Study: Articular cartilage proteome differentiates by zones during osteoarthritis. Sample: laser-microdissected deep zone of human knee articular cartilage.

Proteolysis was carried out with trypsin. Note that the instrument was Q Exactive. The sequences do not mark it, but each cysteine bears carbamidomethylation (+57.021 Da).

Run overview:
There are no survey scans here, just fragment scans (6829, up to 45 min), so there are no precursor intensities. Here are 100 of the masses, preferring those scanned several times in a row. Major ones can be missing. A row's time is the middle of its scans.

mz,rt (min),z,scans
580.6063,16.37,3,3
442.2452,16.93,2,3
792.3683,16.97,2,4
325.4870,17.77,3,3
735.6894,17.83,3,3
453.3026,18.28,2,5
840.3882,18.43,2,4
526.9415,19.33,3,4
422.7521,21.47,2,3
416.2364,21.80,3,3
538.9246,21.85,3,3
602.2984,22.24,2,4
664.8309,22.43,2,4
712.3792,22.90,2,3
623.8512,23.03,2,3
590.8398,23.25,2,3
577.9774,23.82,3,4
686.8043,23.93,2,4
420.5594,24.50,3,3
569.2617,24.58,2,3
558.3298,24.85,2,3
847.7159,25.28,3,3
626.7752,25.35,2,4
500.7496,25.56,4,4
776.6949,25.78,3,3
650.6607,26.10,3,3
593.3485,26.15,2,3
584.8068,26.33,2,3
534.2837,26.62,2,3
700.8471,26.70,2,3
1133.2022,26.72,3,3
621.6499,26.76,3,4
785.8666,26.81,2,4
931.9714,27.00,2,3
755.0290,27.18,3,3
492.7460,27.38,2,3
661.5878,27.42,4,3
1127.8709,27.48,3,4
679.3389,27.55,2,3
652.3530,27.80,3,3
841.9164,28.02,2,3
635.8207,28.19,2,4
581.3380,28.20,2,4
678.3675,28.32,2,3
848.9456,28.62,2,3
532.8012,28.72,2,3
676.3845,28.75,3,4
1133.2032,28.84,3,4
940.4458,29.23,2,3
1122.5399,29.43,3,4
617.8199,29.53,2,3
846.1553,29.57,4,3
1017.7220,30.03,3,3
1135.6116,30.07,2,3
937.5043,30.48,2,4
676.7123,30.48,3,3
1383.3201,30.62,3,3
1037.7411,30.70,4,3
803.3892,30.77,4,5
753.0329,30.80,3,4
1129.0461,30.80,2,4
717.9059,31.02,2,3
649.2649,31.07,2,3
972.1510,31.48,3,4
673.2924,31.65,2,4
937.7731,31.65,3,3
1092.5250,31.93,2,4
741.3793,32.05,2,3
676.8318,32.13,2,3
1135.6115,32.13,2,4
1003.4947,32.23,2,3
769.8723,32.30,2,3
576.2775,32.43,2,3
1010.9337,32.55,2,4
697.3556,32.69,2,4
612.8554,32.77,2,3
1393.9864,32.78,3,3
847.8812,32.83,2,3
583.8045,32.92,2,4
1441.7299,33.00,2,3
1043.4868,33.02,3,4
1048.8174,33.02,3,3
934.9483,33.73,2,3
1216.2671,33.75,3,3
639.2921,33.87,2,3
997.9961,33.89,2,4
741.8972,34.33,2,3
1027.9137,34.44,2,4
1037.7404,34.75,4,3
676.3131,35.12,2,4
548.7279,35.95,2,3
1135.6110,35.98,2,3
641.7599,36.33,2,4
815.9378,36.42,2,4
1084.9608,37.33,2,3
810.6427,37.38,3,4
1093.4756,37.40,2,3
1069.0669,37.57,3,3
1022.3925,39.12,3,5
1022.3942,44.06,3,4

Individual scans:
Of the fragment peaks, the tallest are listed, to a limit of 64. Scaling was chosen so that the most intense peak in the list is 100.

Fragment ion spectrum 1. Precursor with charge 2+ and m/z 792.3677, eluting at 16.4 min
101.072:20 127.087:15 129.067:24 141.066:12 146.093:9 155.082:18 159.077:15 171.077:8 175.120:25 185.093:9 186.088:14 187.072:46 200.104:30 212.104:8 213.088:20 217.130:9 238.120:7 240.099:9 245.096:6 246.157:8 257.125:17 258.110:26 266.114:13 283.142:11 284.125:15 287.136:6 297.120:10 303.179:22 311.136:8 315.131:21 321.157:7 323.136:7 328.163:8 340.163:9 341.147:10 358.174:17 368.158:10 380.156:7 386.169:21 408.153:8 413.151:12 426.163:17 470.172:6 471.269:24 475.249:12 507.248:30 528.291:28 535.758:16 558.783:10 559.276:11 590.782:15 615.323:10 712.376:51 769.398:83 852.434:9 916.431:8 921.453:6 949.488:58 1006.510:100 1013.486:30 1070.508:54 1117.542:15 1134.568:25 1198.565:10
Annotated peaks: 175.120: y1 +R, 246.157: y2 +A, 303.179: y3 +G, 471.269: y5 +PA, 528.291: y6 +G, 615.323: y7 +S, 712.376: y8 +P, 769.398: y9 +G, 916.431: y10 +M[Oxidation], 1013.486: y11 +P, 507.248: y11²⁺, 1070.508: y12 +G, 535.758: y12²⁺, 1198.565: y13 +Q, 187.072: b2 +GE, 258.110: b3 +A, 315.131: b4 +G, 386.169: b5 +A, 852.434: y10-CH4SO, 949.488: y11-CH4SO, 475.249: y11-CH4SO²⁺, 1006.510: y12-CH4SO, 1134.568: y13-CH4SO, 590.782: y13-H2O²⁺, 240.099: b3-H2O, 297.120: b4-H2O, 368.158: b5-H2O, 159.077: a2, 287.136: a4, 358.174: a5, 127.087: internal GP-CO, 129.067: internal AG, 155.082: internal GP, 185.093: internal PS, 186.088: internal QG, 200.104: internal AQ, 245.096: internal PM[Oxidation], 257.125: internal GAQ, 283.142: internal QGP, 328.163: internal AGAQ, 101.072: imm(Q)
Likeliest peptide: GEAGAQGPM[Oxidation]GPSGPAGAR
ID confidence: confident, 99%
Also possible: none
Source protein: Collagen alpha-1(II) chain (COL2A1, P02458)

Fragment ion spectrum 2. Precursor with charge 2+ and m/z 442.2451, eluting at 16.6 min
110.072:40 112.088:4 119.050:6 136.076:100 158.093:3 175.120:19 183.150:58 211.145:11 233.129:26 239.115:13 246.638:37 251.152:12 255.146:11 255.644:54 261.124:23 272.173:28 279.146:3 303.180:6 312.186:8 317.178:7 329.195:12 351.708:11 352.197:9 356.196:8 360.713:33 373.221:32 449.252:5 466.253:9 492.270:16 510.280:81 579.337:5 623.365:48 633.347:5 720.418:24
Annotated peaks: 175.120: y1 +R, 272.173: y2 +P, 373.221: y3 +T, 510.280: y4 +H, 255.644: y4²⁺, 623.365: y5 +I, 312.186: y5²⁺, 720.418: y6 +P, 360.713: y6²⁺, 261.124: b2 +YP, 158.093: y1-NH3, 255.146: y2-NH3, 492.270: y4-H2O, 246.638: y4-H2O²⁺, 303.180: y5-H2O²⁺, 351.708: y6-H2O²⁺, 352.197: y6-NH3²⁺, 356.196: b3-H2O, 233.129: a2, 183.150: internal PI-CO, 211.145: internal PI, 239.115: internal HT, 251.152: internal IH, 449.252: internal PIHT, 110.072: imm(H), 112.088: imm(R-NH3), 136.076: imm(Y)
Likeliest peptide: YPIHTPR
ID confidence: confident, 99%
Also possible: none
Source protein: Aggrecan core protein (ACAN, P16112)

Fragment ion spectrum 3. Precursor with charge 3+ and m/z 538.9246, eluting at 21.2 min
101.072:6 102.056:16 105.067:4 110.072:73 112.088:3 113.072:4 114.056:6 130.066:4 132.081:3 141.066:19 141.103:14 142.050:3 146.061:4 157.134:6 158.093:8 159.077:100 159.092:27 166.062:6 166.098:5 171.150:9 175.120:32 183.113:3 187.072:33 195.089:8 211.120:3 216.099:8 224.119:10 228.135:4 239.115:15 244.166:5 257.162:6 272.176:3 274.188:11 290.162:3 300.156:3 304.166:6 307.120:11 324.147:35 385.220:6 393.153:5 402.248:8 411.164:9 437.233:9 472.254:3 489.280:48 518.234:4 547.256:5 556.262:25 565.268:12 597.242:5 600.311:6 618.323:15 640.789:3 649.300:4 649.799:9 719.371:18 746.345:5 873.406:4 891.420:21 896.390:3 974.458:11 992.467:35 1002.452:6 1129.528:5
Annotated peaks: 175.120: y1 +R, 274.188: y2 +V, 402.248: y3 +Q, 489.280: y4 +S, 618.323: y5 +E, 719.371: y6 +T, 891.420: y8 +GD, 992.467: y9 +T, 1129.528: y10 +H, 565.268: y10²⁺, 187.072: b2 +N[Deamidated]A, 300.156: b3 +L, 896.390: b8, 158.093: y1-NH3, 257.162: y2-NH3, 385.220: y3-NH3, 472.254: y4-NH3, 600.311: y5-H2O, 873.406: y8-H2O, 974.458: y9-H2O, 556.262: y10-H2O²⁺, 649.300: y11-H2O²⁺, 649.799: y11-NH3²⁺, 159.077: a2, 211.120: internal HT-CO, 216.099: internal SQ, 228.135: internal QV, 239.115: internal HT, 324.147: internal WH, 411.164: internal HTGD, 437.233: internal LWH, 101.072: imm(Q), 102.056: imm(E), 110.072: imm(H), 112.088: imm(R-NH3), 159.092: imm(W)
Likeliest peptide: N[Deamidated]ALWHTGDTESQVR
ID confidence: confident, 98%
Also possible: none
Source protein: Cartilage oligomeric matrix protein (COMP, P49747)

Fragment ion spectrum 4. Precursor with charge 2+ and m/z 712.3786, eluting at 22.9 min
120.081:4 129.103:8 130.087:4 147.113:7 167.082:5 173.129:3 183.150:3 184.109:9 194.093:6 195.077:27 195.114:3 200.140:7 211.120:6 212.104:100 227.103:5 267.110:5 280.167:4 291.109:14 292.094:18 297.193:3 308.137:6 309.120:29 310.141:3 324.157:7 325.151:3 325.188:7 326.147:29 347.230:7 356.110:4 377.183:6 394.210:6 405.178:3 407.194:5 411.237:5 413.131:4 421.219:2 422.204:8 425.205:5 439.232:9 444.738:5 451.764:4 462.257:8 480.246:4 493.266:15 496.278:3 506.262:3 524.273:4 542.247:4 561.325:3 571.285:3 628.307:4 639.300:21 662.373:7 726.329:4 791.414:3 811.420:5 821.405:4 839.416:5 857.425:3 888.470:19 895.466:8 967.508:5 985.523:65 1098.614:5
Annotated peaks: 147.113: y1 +K, 347.230: y3 +SL, 462.257: y4 +D, 561.325: y5 +V, 662.373: y6 +T, 791.414: y7 +E, 888.470: y8 +P, 444.738: y8²⁺, 985.523: y9 +P, 493.266: y9²⁺, 1098.614: y10 +L, 212.104: b2 +NP, 326.147: b3 +N, 439.232: b4 +L, 129.103: y1-H2O, 130.087: y1-NH3, 967.508: y9-H2O, 194.093: b2-H2O, 195.077: b2-NH3, 308.137: b3-H2O, 309.120: b3-NH3, 421.219: b4-H2O, 422.204: b4-NH3, 184.109: a2, 411.237: a4, 195.114: internal PP, 227.103: internal PE, 324.157: internal PPE, 325.188: internal PNL, 425.205: internal PPET, 524.273: internal PPETV, 542.247: internal PETVD, 639.300: internal PPETVD
Likeliest peptide: NPNLPPETVDSLK
ID confidence: confident, 99%
Also possible: none
Source protein: Apolipoprotein D (APOD, P05090)

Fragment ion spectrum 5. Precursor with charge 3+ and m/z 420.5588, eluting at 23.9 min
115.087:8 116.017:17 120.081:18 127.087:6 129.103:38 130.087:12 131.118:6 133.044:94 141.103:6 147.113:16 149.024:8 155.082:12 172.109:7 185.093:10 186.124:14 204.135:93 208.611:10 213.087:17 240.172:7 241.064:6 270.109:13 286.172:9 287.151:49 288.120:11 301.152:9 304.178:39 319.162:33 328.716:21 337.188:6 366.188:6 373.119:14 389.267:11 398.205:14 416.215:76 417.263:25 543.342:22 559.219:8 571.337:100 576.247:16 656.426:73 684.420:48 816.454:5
Annotated peaks: 147.113: y1 +K, 204.135: y2 +G, 319.162: y3 +D, 416.215: y4 +P, 208.611: y4²⁺, 576.247: y5 +C, 304.178: b2 +FR, 417.263: b3 +I, 571.337: b5 +PG, 286.172: b5²⁺, 684.420: b6 +L, 129.103: y1-H2O, 130.087: y1-NH3, 186.124: y2-H2O, 301.152: y3-H2O, 398.205: y4-H2O, 559.219: y5-NH3, 287.151: b2-NH3, 389.267: a3, 543.342: a5, 656.426: a6, 127.087: internal PG-CO, 155.082: internal PG, 185.093: internal PD-CO, 213.087: internal PD, 270.109: internal PDG, 373.119: internal CPD, 120.081: imm(F), 133.044: imm(C(cam))
Likeliest peptide: FRIPGLCPDGK
ID confidence: confident, 99%
Also possible: none
Source protein: Cartilage intermediate layer protein 1 (CILP, O75339)

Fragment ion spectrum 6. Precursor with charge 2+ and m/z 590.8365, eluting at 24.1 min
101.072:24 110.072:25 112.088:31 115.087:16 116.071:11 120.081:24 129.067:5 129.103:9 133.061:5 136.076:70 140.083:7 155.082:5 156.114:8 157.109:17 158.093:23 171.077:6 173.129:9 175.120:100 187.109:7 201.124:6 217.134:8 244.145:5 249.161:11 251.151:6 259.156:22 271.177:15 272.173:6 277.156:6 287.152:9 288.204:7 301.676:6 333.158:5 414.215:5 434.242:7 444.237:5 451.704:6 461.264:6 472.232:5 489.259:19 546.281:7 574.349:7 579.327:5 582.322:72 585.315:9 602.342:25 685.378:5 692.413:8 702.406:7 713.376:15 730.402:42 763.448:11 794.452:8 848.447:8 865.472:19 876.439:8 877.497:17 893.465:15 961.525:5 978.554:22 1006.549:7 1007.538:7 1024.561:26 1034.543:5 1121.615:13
Annotated peaks: 175.120: y1 +R, 288.204: y2 +L, 579.327: y4 +QY, 692.413: y5 +L, 763.448: y6 +A, 877.497: y7 +N, 1024.561: y8 +F, 489.259: b4, 602.342: b5 +L, 301.676: b5²⁺, 730.402: b6 +Q, 893.465: b7 +Y, 1006.549: b8 +L, 157.109: y1-H2O, 158.093: y1-NH3, 271.177: y2-NH3, 434.242: y3-NH3, 1007.538: y8-NH3, 287.152: b2-NH3, 472.232: b4-NH3, 585.315: b5-NH3, 713.376: b6-NH3, 876.439: b7-NH3, 461.264: a4, 574.349: a5, 702.406: a6, 865.472: a7, 978.554: a8, 582.322: prec-NH3²⁺, 249.161: internal YL-CO, 277.156: internal YL, 333.158: internal FNA, 101.072: imm(Q), 112.088: imm(R-NH3), 120.081: imm(F), 136.076: imm(Y)
Likeliest peptide: RFNALQYLR
ID confidence: confident, 99%
Also possible: none
Source protein: Lumican (LUM, P51884)

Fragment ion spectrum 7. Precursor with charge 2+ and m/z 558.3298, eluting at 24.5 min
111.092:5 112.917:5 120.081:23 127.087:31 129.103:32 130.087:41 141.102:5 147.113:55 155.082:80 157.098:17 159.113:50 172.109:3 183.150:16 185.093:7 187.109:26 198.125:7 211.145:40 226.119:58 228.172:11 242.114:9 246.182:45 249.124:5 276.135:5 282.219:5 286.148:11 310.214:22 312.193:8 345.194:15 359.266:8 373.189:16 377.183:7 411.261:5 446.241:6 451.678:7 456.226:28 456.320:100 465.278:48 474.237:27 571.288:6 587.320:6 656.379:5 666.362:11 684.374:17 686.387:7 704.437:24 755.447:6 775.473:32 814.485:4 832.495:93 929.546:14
Annotated peaks: 147.113: y1 +K, 246.182: y2 +V, 359.266: y3 +L, 456.320: y4 +P, 704.437: y6 +FT, 775.473: y7 +A, 832.495: y8 +G, 929.546: y9 +P, 465.278: y9²⁺, 187.109: b2 +VS, 129.103: y1-H2O, 130.087: y1-NH3, 228.172: y2-H2O, 814.485: y8-H2O, 159.113: a2, 127.087: internal PG-CO, 155.082: internal PG, 157.098: internal SP-CO, 183.150: internal PL-CO, 185.093: internal SP, 211.145: internal PL, 226.119: internal PGA, 242.114: internal SPG, 249.124: internal FT, 276.135: internal GAF, 310.214: internal PLV, 312.193: internal TPL, 373.189: internal PGAF, 377.183: internal GAFT, 411.261: internal TPLV, 474.237: internal PGAFT, 571.288: internal PGAFTP, 120.081: imm(F)
Likeliest peptide: VSPGAFTPLVK
ID confidence: confident, 99%
Also possible: none
Source protein: Decorin (DCN, P07585)

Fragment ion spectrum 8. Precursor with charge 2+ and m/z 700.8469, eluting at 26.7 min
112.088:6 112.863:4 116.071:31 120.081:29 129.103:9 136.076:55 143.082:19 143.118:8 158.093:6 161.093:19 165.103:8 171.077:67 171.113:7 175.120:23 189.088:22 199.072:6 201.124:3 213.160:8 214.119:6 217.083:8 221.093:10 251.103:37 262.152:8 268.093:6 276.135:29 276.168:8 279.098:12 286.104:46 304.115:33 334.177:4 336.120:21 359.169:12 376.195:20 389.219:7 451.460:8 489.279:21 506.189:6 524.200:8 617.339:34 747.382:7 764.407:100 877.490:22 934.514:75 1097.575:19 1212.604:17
Annotated peaks: 175.120: y1 +R, 262.152: y2 +S, 376.195: y3 +N, 489.279: y4 +I, 617.339: y5 +Q, 764.407: y6 +F, 877.490: y7 +I, 934.514: y8 +G, 1097.575: y9 +Y, 1212.604: y10 +D, 189.088: b2 +ST, 304.115: b3 +D, 524.200: b5 +YG, 158.093: y1-NH3, 359.169: y3-NH3, 747.382: y6-NH3, 171.077: b2-H2O, 286.104: b3-H2O, 506.189: b5-H2O, 161.093: a2, 143.118: internal GI-CO, 171.113: internal GI, 199.072: internal TD-H2O, 217.083: internal TD, 221.093: internal YG, 251.103: internal DY-CO, 276.135: internal FQ, 279.098: internal DY, 334.177: internal YGI, 336.120: internal DYG, 389.219: internal IFQ, 112.088: imm(R-NH3), 120.081: imm(F), 136.076: imm(Y)
Likeliest peptide: STDYGIFQINSR
ID confidence: confident, 99%
Also possible: none
Source protein: Lysozyme C (LYZ, P61626)

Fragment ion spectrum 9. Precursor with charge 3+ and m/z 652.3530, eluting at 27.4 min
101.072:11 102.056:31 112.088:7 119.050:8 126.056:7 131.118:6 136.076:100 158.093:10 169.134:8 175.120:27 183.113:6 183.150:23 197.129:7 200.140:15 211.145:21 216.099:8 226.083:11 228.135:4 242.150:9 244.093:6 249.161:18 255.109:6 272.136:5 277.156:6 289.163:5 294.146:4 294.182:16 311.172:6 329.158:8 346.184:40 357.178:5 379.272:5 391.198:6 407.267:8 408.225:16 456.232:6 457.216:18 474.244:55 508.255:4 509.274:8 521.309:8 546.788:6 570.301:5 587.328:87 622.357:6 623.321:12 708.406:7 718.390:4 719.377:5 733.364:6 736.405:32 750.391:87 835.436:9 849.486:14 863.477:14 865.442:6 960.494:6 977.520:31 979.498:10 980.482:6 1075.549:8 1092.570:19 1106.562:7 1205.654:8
Annotated peaks: 175.120: y1 +R, 289.163: y2 +N, 346.184: y3 +G, 474.244: y4 +Q, 587.328: y5 +L, 750.391: y6 +Y, 863.477: y7 +L, 977.520: y8 +N, 1106.562: y9 +E, 211.145: b2 +IP, 407.267: b4 +PV, 521.309: b5 +N, 622.357: b6 +T, 736.405: b7 +N, 849.486: b8 +L, 1092.570: b10 +EN, 1205.654: b11 +L, 158.093: y1-NH3, 272.136: y2-NH3, 329.158: y3-NH3, 456.232: y4-H2O, 457.216: y4-NH3, 570.301: y5-NH3, 733.364: y6-NH3, 960.494: y8-NH3, 718.390: b7-H2O, 719.377: b7-NH3, 1075.549: b10-NH3, 183.150: a2, 379.272: a4, 708.406: a7, 169.134: internal PV-CO, 197.129: internal PV, 200.140: internal NL-CO, 216.099: internal NT, 226.083: internal EN-H2O, 228.135: internal NL, 242.150: internal LQ, 244.093: internal EN, 249.161: internal LY-CO, 277.156: internal LY, 294.182: internal PPV, 311.172: internal PVN, 357.178: internal NLE, 391.198: internal NLY, 408.225: internal PPVN, 509.274: internal PPVNT, 623.321: internal PPVNTN, 101.072: imm(Q), 102.056: imm(E), 112.088: imm(R-NH3), 136.076: imm(Y)
Likeliest peptide: IPPVNTNLENLYLQGNR
ID confidence: confident, 99%
Also possible: none
Source protein: Fibromodulin (FMOD, Q06828)

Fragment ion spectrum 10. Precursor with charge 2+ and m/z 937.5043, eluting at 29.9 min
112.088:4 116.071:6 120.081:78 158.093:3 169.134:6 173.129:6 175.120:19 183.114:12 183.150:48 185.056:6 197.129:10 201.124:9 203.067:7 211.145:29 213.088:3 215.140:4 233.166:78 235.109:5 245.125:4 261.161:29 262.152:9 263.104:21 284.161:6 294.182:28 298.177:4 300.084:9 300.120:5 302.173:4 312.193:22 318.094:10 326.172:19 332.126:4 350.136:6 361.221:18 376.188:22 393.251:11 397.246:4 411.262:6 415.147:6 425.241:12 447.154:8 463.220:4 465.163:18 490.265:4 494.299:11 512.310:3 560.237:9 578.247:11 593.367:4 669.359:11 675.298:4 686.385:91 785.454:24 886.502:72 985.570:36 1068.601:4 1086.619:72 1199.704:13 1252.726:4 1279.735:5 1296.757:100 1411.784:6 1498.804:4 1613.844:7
Annotated peaks: 175.120: y1 +R, 262.152: y2 +S, 361.221: y3 +V, 490.265: y4 +E, 686.385: y6 +PV, 785.454: y7 +V, 886.502: y8 +T, 985.570: y9 +V, 1086.619: y10 +T, 1199.704: y11 +I, 1296.757: y12 +P, 1411.784: y13 +D, 1498.804: y14 +S, 1613.844: y15 +D, 261.161: b2 +LF, 376.188: b3 +D, 463.220: b4 +S, 578.247: b5 +D, 675.298: b6 +P, 158.093: y1-NH3, 245.125: y2-NH3, 669.359: y6-NH3, 1068.601: y10-H2O, 1279.735: y12-NH3, 560.237: b5-H2O, 233.166: a2, 169.134: internal VP-CO, 173.129: internal TV-CO, 183.114: internal TV-H2O, 183.150: internal PI-CO, 185.056: internal DS-H2O, 197.129: internal VP, 201.124: internal TV, 203.067: internal DS, 211.145: internal PI, 213.088: internal DP, 215.140: internal IT, 235.109: internal FD-CO, 263.104: internal FD, 284.161: internal TVT-H2O, 294.182: internal PIT-H2O, 298.177: internal TVP, 300.084: internal DSD-H2O, 300.120: internal SDP, 302.173: internal TVT, 312.193: internal PIT, 318.094: internal DSD, 326.172: internal DPI, 332.126: internal FDS-H2O, 350.136: internal FDS, 397.246: internal VTVP, 411.262: internal PITV, 415.147: internal DSDP, 425.241: internal VPVE, 465.163: internal FDSD, 512.310: internal PITVT, 112.088: imm(R-NH3), 120.081: imm(F)
Likeliest peptide: LFDSDPITVTVPVEVSR
ID confidence: confident, 99%
Also possible: none
Source protein: Clusterin (CLU, P10909)

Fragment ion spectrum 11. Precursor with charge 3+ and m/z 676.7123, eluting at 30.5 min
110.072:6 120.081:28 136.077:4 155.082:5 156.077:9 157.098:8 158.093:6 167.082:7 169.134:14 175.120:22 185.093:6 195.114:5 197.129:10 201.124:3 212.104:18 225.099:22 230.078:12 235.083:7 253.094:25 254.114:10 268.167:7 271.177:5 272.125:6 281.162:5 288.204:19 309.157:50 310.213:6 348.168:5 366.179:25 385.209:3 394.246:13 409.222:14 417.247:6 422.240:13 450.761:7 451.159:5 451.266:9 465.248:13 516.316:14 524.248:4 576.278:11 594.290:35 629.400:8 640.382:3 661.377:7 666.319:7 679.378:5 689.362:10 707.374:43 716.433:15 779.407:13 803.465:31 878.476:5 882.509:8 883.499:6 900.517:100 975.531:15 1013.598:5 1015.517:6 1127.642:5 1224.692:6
Annotated peaks: 175.120: y1 +R, 288.204: y2 +L, 417.247: y3 +E, 516.316: y4 +V, 629.400: y5 +L, 716.433: y6 +S, 803.465: y7 +S, 900.517: y8 +P, 450.761: y8²⁺, 1013.598: y9 +L, 1127.642: y10 +N, 1224.692: y11 +P, 661.377: y12²⁺ +P, 253.094: b2 +N[Deamidated]H, 366.179: b3 +L, 465.248: b4 +V, 594.290: b5 +E, 707.374: b6 +I, 1015.517: b9 +PPN, 158.093: y1-NH3, 271.177: y2-NH3, 882.509: y8-H2O, 883.499: y8-NH3, 235.083: b2-H2O, 348.168: b3-H2O, 576.278: b5-H2O, 689.362: b6-H2O, 225.099: a2, 679.378: a6, 157.098: internal PS-CO, 167.082: internal PS-H2O, 185.093: internal PS, 195.114: internal PP, 201.124: internal SL, 212.104: internal PN, 254.114: internal PSS-H2O, 272.125: internal PSS, 309.157: internal PPN, 385.209: internal LPSS, 422.240: internal IPPN, 110.072: imm(H)
Likeliest peptide: N[Deamidated]HLVEIPPNLPSSLVELR
ID confidence: confident, 98%
Also possible: none
Source protein: Biglycan (BGN, P21810)

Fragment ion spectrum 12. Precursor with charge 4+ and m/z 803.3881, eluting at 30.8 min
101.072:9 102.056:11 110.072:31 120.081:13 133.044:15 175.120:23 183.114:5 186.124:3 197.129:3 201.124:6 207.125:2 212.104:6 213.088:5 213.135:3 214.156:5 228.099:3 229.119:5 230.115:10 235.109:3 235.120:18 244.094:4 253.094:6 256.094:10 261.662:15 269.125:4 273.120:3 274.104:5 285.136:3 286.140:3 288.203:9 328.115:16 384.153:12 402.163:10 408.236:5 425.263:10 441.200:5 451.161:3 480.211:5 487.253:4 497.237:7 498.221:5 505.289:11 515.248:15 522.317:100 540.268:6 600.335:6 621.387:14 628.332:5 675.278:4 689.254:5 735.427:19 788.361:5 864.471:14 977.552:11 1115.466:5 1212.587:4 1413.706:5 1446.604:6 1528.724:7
Annotated peaks: 175.120: y1 +R, 288.203: y2 +L, 425.263: y3 +H, 213.135: y3²⁺, 522.317: y4 +P, 261.662: y4²⁺, 621.387: y5 +V, 735.427: y6 +N, 864.471: y7 +E, 977.552: y8 +L, 1413.706: y12, 229.119: b2 +IN[Deamidated], 286.140: b3 +G, 515.248: b5 +TQ, 628.332: b6 +I, 788.361: b7 +C, 1115.466: b10 +PN[Deamidated]D, 408.236: y3-NH3, 505.289: y4-NH3, 497.237: b5-H2O, 498.221: b5-NH3, 201.124: a2, 487.253: a5, 600.335: a6, 197.129: internal VP, 207.125: internal PH-CO, 212.104: internal TQ-H2O, 213.088: internal PN[Deamidated], 230.115: internal TQ, 235.109: internal FS, 235.120: internal PH, 244.094: internal EN, 253.094: internal HD, 256.094: internal N[Deamidated]GT-H2O, 274.104: internal N[Deamidated]GT, 285.136: internal FH, 328.115: internal PN[Deamidated]D, 402.163: internal N[Deamidated]GTQ, 441.200: internal PN[Deamidated]DL, 540.268: internal PN[Deamidated]DLV, 101.072: imm(Q), 102.056: imm(E), 110.072: imm(H), 120.081: imm(F), 133.044: imm(C(cam))
Likeliest peptide: IN[Deamidated]GTQICPN[Deamidated]DLVAFHDFSSDLENVPHLR
ID confidence: fairly confident, 95%
Also possible: none
Source protein: Prolargin (PRELP, P51888)

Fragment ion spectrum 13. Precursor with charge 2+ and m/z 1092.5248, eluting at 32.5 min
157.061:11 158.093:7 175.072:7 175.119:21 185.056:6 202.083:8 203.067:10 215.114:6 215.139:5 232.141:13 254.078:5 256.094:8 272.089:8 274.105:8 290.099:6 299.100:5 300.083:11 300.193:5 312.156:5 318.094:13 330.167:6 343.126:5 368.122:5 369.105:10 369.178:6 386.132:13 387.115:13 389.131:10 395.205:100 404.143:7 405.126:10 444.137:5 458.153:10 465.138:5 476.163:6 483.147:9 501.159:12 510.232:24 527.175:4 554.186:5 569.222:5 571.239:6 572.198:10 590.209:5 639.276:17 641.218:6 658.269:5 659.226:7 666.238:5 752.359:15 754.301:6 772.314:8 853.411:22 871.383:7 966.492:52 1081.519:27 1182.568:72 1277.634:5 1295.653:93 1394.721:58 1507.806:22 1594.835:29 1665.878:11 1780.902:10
Annotated peaks: 175.119: y1 +R, 232.141: y2 +G, 395.205: y3 +Y, 510.232: y4 +D, 639.276: y5 +E, 752.359: y6 +L, 853.411: y7 +T, 966.492: y8 +L, 1081.519: y9 +D, 1182.568: y10 +T, 1295.653: y11 +I, 1394.721: y12 +V, 1507.806: y13 +L, 1594.835: y14 +S, 1665.878: y15 +A, 1780.902: y16 +D, 202.083: b3 +GGS, 404.143: b5 +DS, 590.209: b7 +DA, 158.093: y1-NH3, 215.114: y2-NH3, 1277.634: y11-H2O, 299.100: b4-H2O, 386.132: b5-H2O, 501.159: b6-H2O, 572.198: b7-H2O, 659.226: b8-H2O, 772.314: b9-H2O, 871.383: b10-H2O, 175.072: internal SD-CO, 185.056: internal SD-H2O, 203.067: internal SD, 215.139: internal IT, 256.094: internal SDA-H2O, 272.089: internal SDS-H2O, 274.105: internal SDA, 290.099: internal SDS, 300.083: internal DSD-H2O, 300.193: internal SLV, 312.156: internal ITD-H2O, 318.094: internal DSD, 330.167: internal ITD, 389.131: internal DSDA, 405.126: internal SDSD
Likeliest peptide: GGSDSDASLVITDLTLEDYGR
ID confidence: confident, 99%
Also possible: none
Source protein: Hyaluronan and proteoglycan link protein 1 (HAPLN1, P10915)

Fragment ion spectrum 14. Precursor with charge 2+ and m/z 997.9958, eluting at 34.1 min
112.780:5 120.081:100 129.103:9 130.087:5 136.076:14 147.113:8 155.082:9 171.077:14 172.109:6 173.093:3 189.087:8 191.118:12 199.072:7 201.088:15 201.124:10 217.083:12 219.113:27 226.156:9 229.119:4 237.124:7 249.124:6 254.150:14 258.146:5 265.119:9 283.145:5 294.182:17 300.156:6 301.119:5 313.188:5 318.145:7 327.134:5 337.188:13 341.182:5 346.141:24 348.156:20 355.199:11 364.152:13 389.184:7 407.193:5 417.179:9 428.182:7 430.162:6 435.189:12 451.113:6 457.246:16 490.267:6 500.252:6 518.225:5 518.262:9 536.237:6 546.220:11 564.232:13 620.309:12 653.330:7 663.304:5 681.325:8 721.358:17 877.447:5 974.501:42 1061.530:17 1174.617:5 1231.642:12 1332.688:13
Annotated peaks: 147.113: y1 +K, 294.182: y2 +F, 457.246: y3 +Y, 620.309: y4 +Y, 721.358: y5 +T, 877.447: y7 +GV, 974.501: y8 +P, 1061.530: y9 +S, 1174.617: y10 +L, 1231.642: y11 +G, 1332.688: y12 +T, 217.083: b2 +N[Deamidated]T, 364.152: b3 +F, 435.189: b4 +A, 564.232: b5 +E, 663.304: b6 +V, 129.103: y1-H2O, 130.087: y1-NH3, 199.072: b2-H2O, 346.141: b3-H2O, 417.179: b4-H2O, 546.220: b5-H2O, 189.087: a2, 407.193: a4, 536.237: a5, 155.082: internal PG, 173.093: internal AE-CO, 191.118: internal FA-CO, 201.088: internal AE, 201.124: internal VT, 219.113: internal FA, 229.119: internal EV, 237.124: internal TY-CO, 249.124: internal TF, 254.150: internal PGV, 258.146: internal VTG, 265.119: internal TY, 300.156: internal AEV, 327.134: internal YY, 341.182: internal SPGV, 348.156: internal FAE, 355.199: internal GLSP, 428.182: internal TYY, 518.262: internal PGVTY, 681.325: internal PGVTYY, 120.081: imm(F), 136.076: imm(Y)
Likeliest peptide: N[Deamidated]TFAEVTGLSPGVTYYFK
ID confidence: confident, 99%
Also possible: none
Source protein: Fibronectin (FN1, P02751)

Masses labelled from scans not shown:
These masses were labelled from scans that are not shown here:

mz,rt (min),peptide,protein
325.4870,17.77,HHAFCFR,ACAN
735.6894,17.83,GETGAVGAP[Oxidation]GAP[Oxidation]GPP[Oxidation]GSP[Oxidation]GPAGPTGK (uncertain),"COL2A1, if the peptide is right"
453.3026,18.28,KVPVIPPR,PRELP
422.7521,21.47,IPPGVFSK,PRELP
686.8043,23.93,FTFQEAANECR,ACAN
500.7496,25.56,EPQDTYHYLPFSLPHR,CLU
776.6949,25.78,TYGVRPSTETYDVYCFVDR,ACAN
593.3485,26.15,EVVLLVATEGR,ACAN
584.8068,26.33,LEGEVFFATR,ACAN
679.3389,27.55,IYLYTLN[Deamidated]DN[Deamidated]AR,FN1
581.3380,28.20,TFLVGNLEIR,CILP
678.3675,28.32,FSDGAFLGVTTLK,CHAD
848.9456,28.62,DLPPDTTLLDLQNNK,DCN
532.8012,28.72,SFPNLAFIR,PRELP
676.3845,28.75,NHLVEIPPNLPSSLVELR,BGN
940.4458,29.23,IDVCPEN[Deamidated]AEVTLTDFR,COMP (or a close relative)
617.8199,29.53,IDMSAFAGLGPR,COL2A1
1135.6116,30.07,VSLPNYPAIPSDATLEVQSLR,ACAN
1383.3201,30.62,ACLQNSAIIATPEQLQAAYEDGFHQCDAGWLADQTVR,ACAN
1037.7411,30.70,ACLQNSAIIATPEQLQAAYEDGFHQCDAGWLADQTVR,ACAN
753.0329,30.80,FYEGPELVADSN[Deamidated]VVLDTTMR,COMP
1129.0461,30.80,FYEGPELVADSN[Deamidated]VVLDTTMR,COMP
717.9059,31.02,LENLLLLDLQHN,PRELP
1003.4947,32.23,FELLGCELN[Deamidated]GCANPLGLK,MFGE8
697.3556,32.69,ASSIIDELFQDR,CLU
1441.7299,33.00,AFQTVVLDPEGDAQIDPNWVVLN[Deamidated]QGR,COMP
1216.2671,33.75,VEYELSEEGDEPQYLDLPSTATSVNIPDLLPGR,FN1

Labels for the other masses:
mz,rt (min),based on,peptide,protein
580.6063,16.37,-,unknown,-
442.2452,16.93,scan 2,YPIHTPR,ACAN
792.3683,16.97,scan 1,GEAGAQGPM[Oxidation]GPSGPAGAR,COL2A1
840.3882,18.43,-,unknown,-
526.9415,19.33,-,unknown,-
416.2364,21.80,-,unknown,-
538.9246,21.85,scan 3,N[Deamidated]ALWHTGDTESQVR,COMP
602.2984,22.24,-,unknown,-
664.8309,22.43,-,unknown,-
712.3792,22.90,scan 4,NPNLPPETVDSLK,APOD
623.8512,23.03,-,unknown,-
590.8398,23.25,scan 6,RFNALQYLR,LUM
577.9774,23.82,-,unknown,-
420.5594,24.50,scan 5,FRIPGLCPDGK,CILP
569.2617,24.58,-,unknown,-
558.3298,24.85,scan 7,VSPGAFTPLVK,DCN
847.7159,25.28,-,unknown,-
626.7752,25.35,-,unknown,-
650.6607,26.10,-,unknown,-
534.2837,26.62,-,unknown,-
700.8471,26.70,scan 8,STDYGIFQINSR,LYZ
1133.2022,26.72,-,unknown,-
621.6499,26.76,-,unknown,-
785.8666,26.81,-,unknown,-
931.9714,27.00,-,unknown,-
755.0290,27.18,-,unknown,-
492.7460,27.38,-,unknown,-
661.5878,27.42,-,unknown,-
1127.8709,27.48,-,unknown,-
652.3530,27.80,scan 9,IPPVNTNLENLYLQGNR,FMOD
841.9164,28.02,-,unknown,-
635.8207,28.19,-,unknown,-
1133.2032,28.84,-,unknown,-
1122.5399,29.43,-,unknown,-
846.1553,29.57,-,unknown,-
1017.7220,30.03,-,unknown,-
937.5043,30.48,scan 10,LFDSDPITVTVPVEVSR,CLU
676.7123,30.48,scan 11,N[Deamidated]HLVEIPPNLPSSLVELR,BGN
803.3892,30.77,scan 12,IN[Deamidated]GTQICPN[Deamidated]DLVAFHDFSSDLENVPHLR,PRELP
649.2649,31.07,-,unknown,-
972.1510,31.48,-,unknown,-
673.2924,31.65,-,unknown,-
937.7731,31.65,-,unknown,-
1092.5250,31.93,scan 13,GGSDSDASLVITDLTLEDYGR,HAPLN1
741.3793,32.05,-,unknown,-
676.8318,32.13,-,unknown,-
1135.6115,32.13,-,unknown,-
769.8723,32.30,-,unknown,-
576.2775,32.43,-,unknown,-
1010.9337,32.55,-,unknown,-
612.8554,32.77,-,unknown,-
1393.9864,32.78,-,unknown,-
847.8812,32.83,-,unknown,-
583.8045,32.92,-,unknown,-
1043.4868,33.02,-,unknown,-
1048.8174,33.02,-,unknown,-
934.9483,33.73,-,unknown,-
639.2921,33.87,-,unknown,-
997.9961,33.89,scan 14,N[Deamidated]TFAEVTGLSPGVTYYFK,FN1
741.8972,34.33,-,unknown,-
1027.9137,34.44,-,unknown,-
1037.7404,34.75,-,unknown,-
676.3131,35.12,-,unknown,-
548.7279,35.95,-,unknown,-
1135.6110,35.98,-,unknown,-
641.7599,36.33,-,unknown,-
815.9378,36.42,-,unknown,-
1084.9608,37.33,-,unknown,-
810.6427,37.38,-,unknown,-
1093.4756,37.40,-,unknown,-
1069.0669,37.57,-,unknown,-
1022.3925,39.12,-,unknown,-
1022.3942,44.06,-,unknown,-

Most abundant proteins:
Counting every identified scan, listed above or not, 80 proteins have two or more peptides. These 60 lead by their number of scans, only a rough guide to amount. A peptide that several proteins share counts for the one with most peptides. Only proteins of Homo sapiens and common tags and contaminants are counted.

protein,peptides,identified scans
"Aggrecan core protein (ACAN, P16112)",72,237
"Fibronectin (FN1, P02751)",98,198
"Collagen alpha-1(II) chain (COL2A1, P02458)",68,164
"Cartilage oligomeric matrix protein (COMP, P49747)",70,162
"Cartilage intermediate layer protein 1 (CILP, O75339)",65,143
"Clusterin (CLU, P10909)",31,78
"Prolargin (PRELP, P51888)",29,68
"Collagen alpha-1(III) chain (COL3A1, P02461)",31,58
"Hyaluronan and proteoglycan link protein 1 (HAPLN1, P10915)",22,50
"Biglycan (BGN, P21810)",19,49
"Decorin (DCN, P07585)",21,43
"Collagen alpha-3(VI) chain (COL6A3, P12111)",32,38
"Thrombospondin-1 (THBS1, P07996)",29,36
"Cartilage intermediate layer protein 2 (CILP2, Q8IUL8)",26,32
"Lactadherin (MFGE8, Q08431)",19,32
"Lysozyme C (LYZ, P61626)",11,30
"Fibroblast growth factor-binding protein 2 (FGFBP2, Q9BYJ0)",15,27
"Phospholipase A2, membrane associated (PLA2G2A, P14555)",13,24
"Fibromodulin (FMOD, Q06828)",10,21
"Chondroadherin (CHAD, O15335)",12,20
"Lumican (LUM, P51884)",11,19
"Angiogenin (ANG, P03950)",10,19
"Trypsin (P00761, Sus scrofa), a common contaminant",8,15
"Alpha-2-macroglobulin (A2M, P01023)",11,12
"Collagen alpha-1(IX) chain (COL9A1, P20849)",9,12
"Apolipoprotein D (APOD, P05090)",7,12
"Vimentin (VIM, P08670)",11,11
"Collagen alpha-1(VI) chain (COL6A1, P12109)",9,11
"Matrilin-3 (MATN3, O15232)",8,11
"Ribonuclease 4 (RNASE4, P34096)",6,10
"Collagen alpha-2(VI) chain (COL6A2, P12110)",7,8
"Angiopoietin-related protein 2 (ANGPTL2, Q9UKU9)",7,8
"Mimecan (OGN, P20774)",7,7
"Metalloproteinase inhibitor 3 (TIMP3, P35625)",6,7
"Annexin A5 (ANXA5, P08758)",6,7
"Collagen alpha-2(XI) chain (COL11A2, P13942)",4,7
"Pyruvate kinase PKM (PKM, P14618)",6,6
"Serine protease HTRA1 (HTRA1, Q92743)",5,6
"Proteoglycan 4 (PRG4, Q92954)",4,6
"Ribonuclease pancreatic (RNASE1, P07998)",4,6
"Matrix Gla protein (MGP, P08493)",3,6
"Inter-alpha-trypsin inhibitor heavy chain H6 (ITIH6, Q6UXX5)",5,5
"Fibrillin-1 (FBN1, P35555)",5,5
"Collagen alpha-1(XI) chain (COL11A1, P12107)",4,5
"Sushi repeat-containing protein SRPX2 (SRPX2, O60687)",4,5
"Cadherin-1 (CDH1, P12830)",3,5
"Collagen alpha-2(IX) chain (COL9A2, Q14055)",3,5
"Osteomodulin (OMD, Q99983)",3,5
"Antileukoproteinase (SLPI, P03973)",2,5
"Histone H4 (H4C1, P62805)",4,4
"Collagen alpha-2(V) chain (COL5A2, P05997)",4,4
"Procollagen C-endopeptidase enhancer 2 (PCOLCE2, Q9UKZ9)",4,4
"Gelsolin (GSN, P06396)",3,4
"Complement C3 (C3, P01024)",3,4
"Histone H2B type 3-B (H2BC26, Q8N257) (or a close relative)",2,4
"Stromal cell-derived factor 1 (CXCL12, P48061)",2,4
"Actin, cytoplasmic 1 (ACTB, P60709) (or a close relative)",3,3
"Extracellular superoxide dismutase [Cu-Zn] (SOD3, P08294)",3,3
"Peroxiredoxin-1 (PRDX1, Q06830)",3,3
"Retinoic acid receptor responder protein 2 (RARRES2, Q99969)",3,3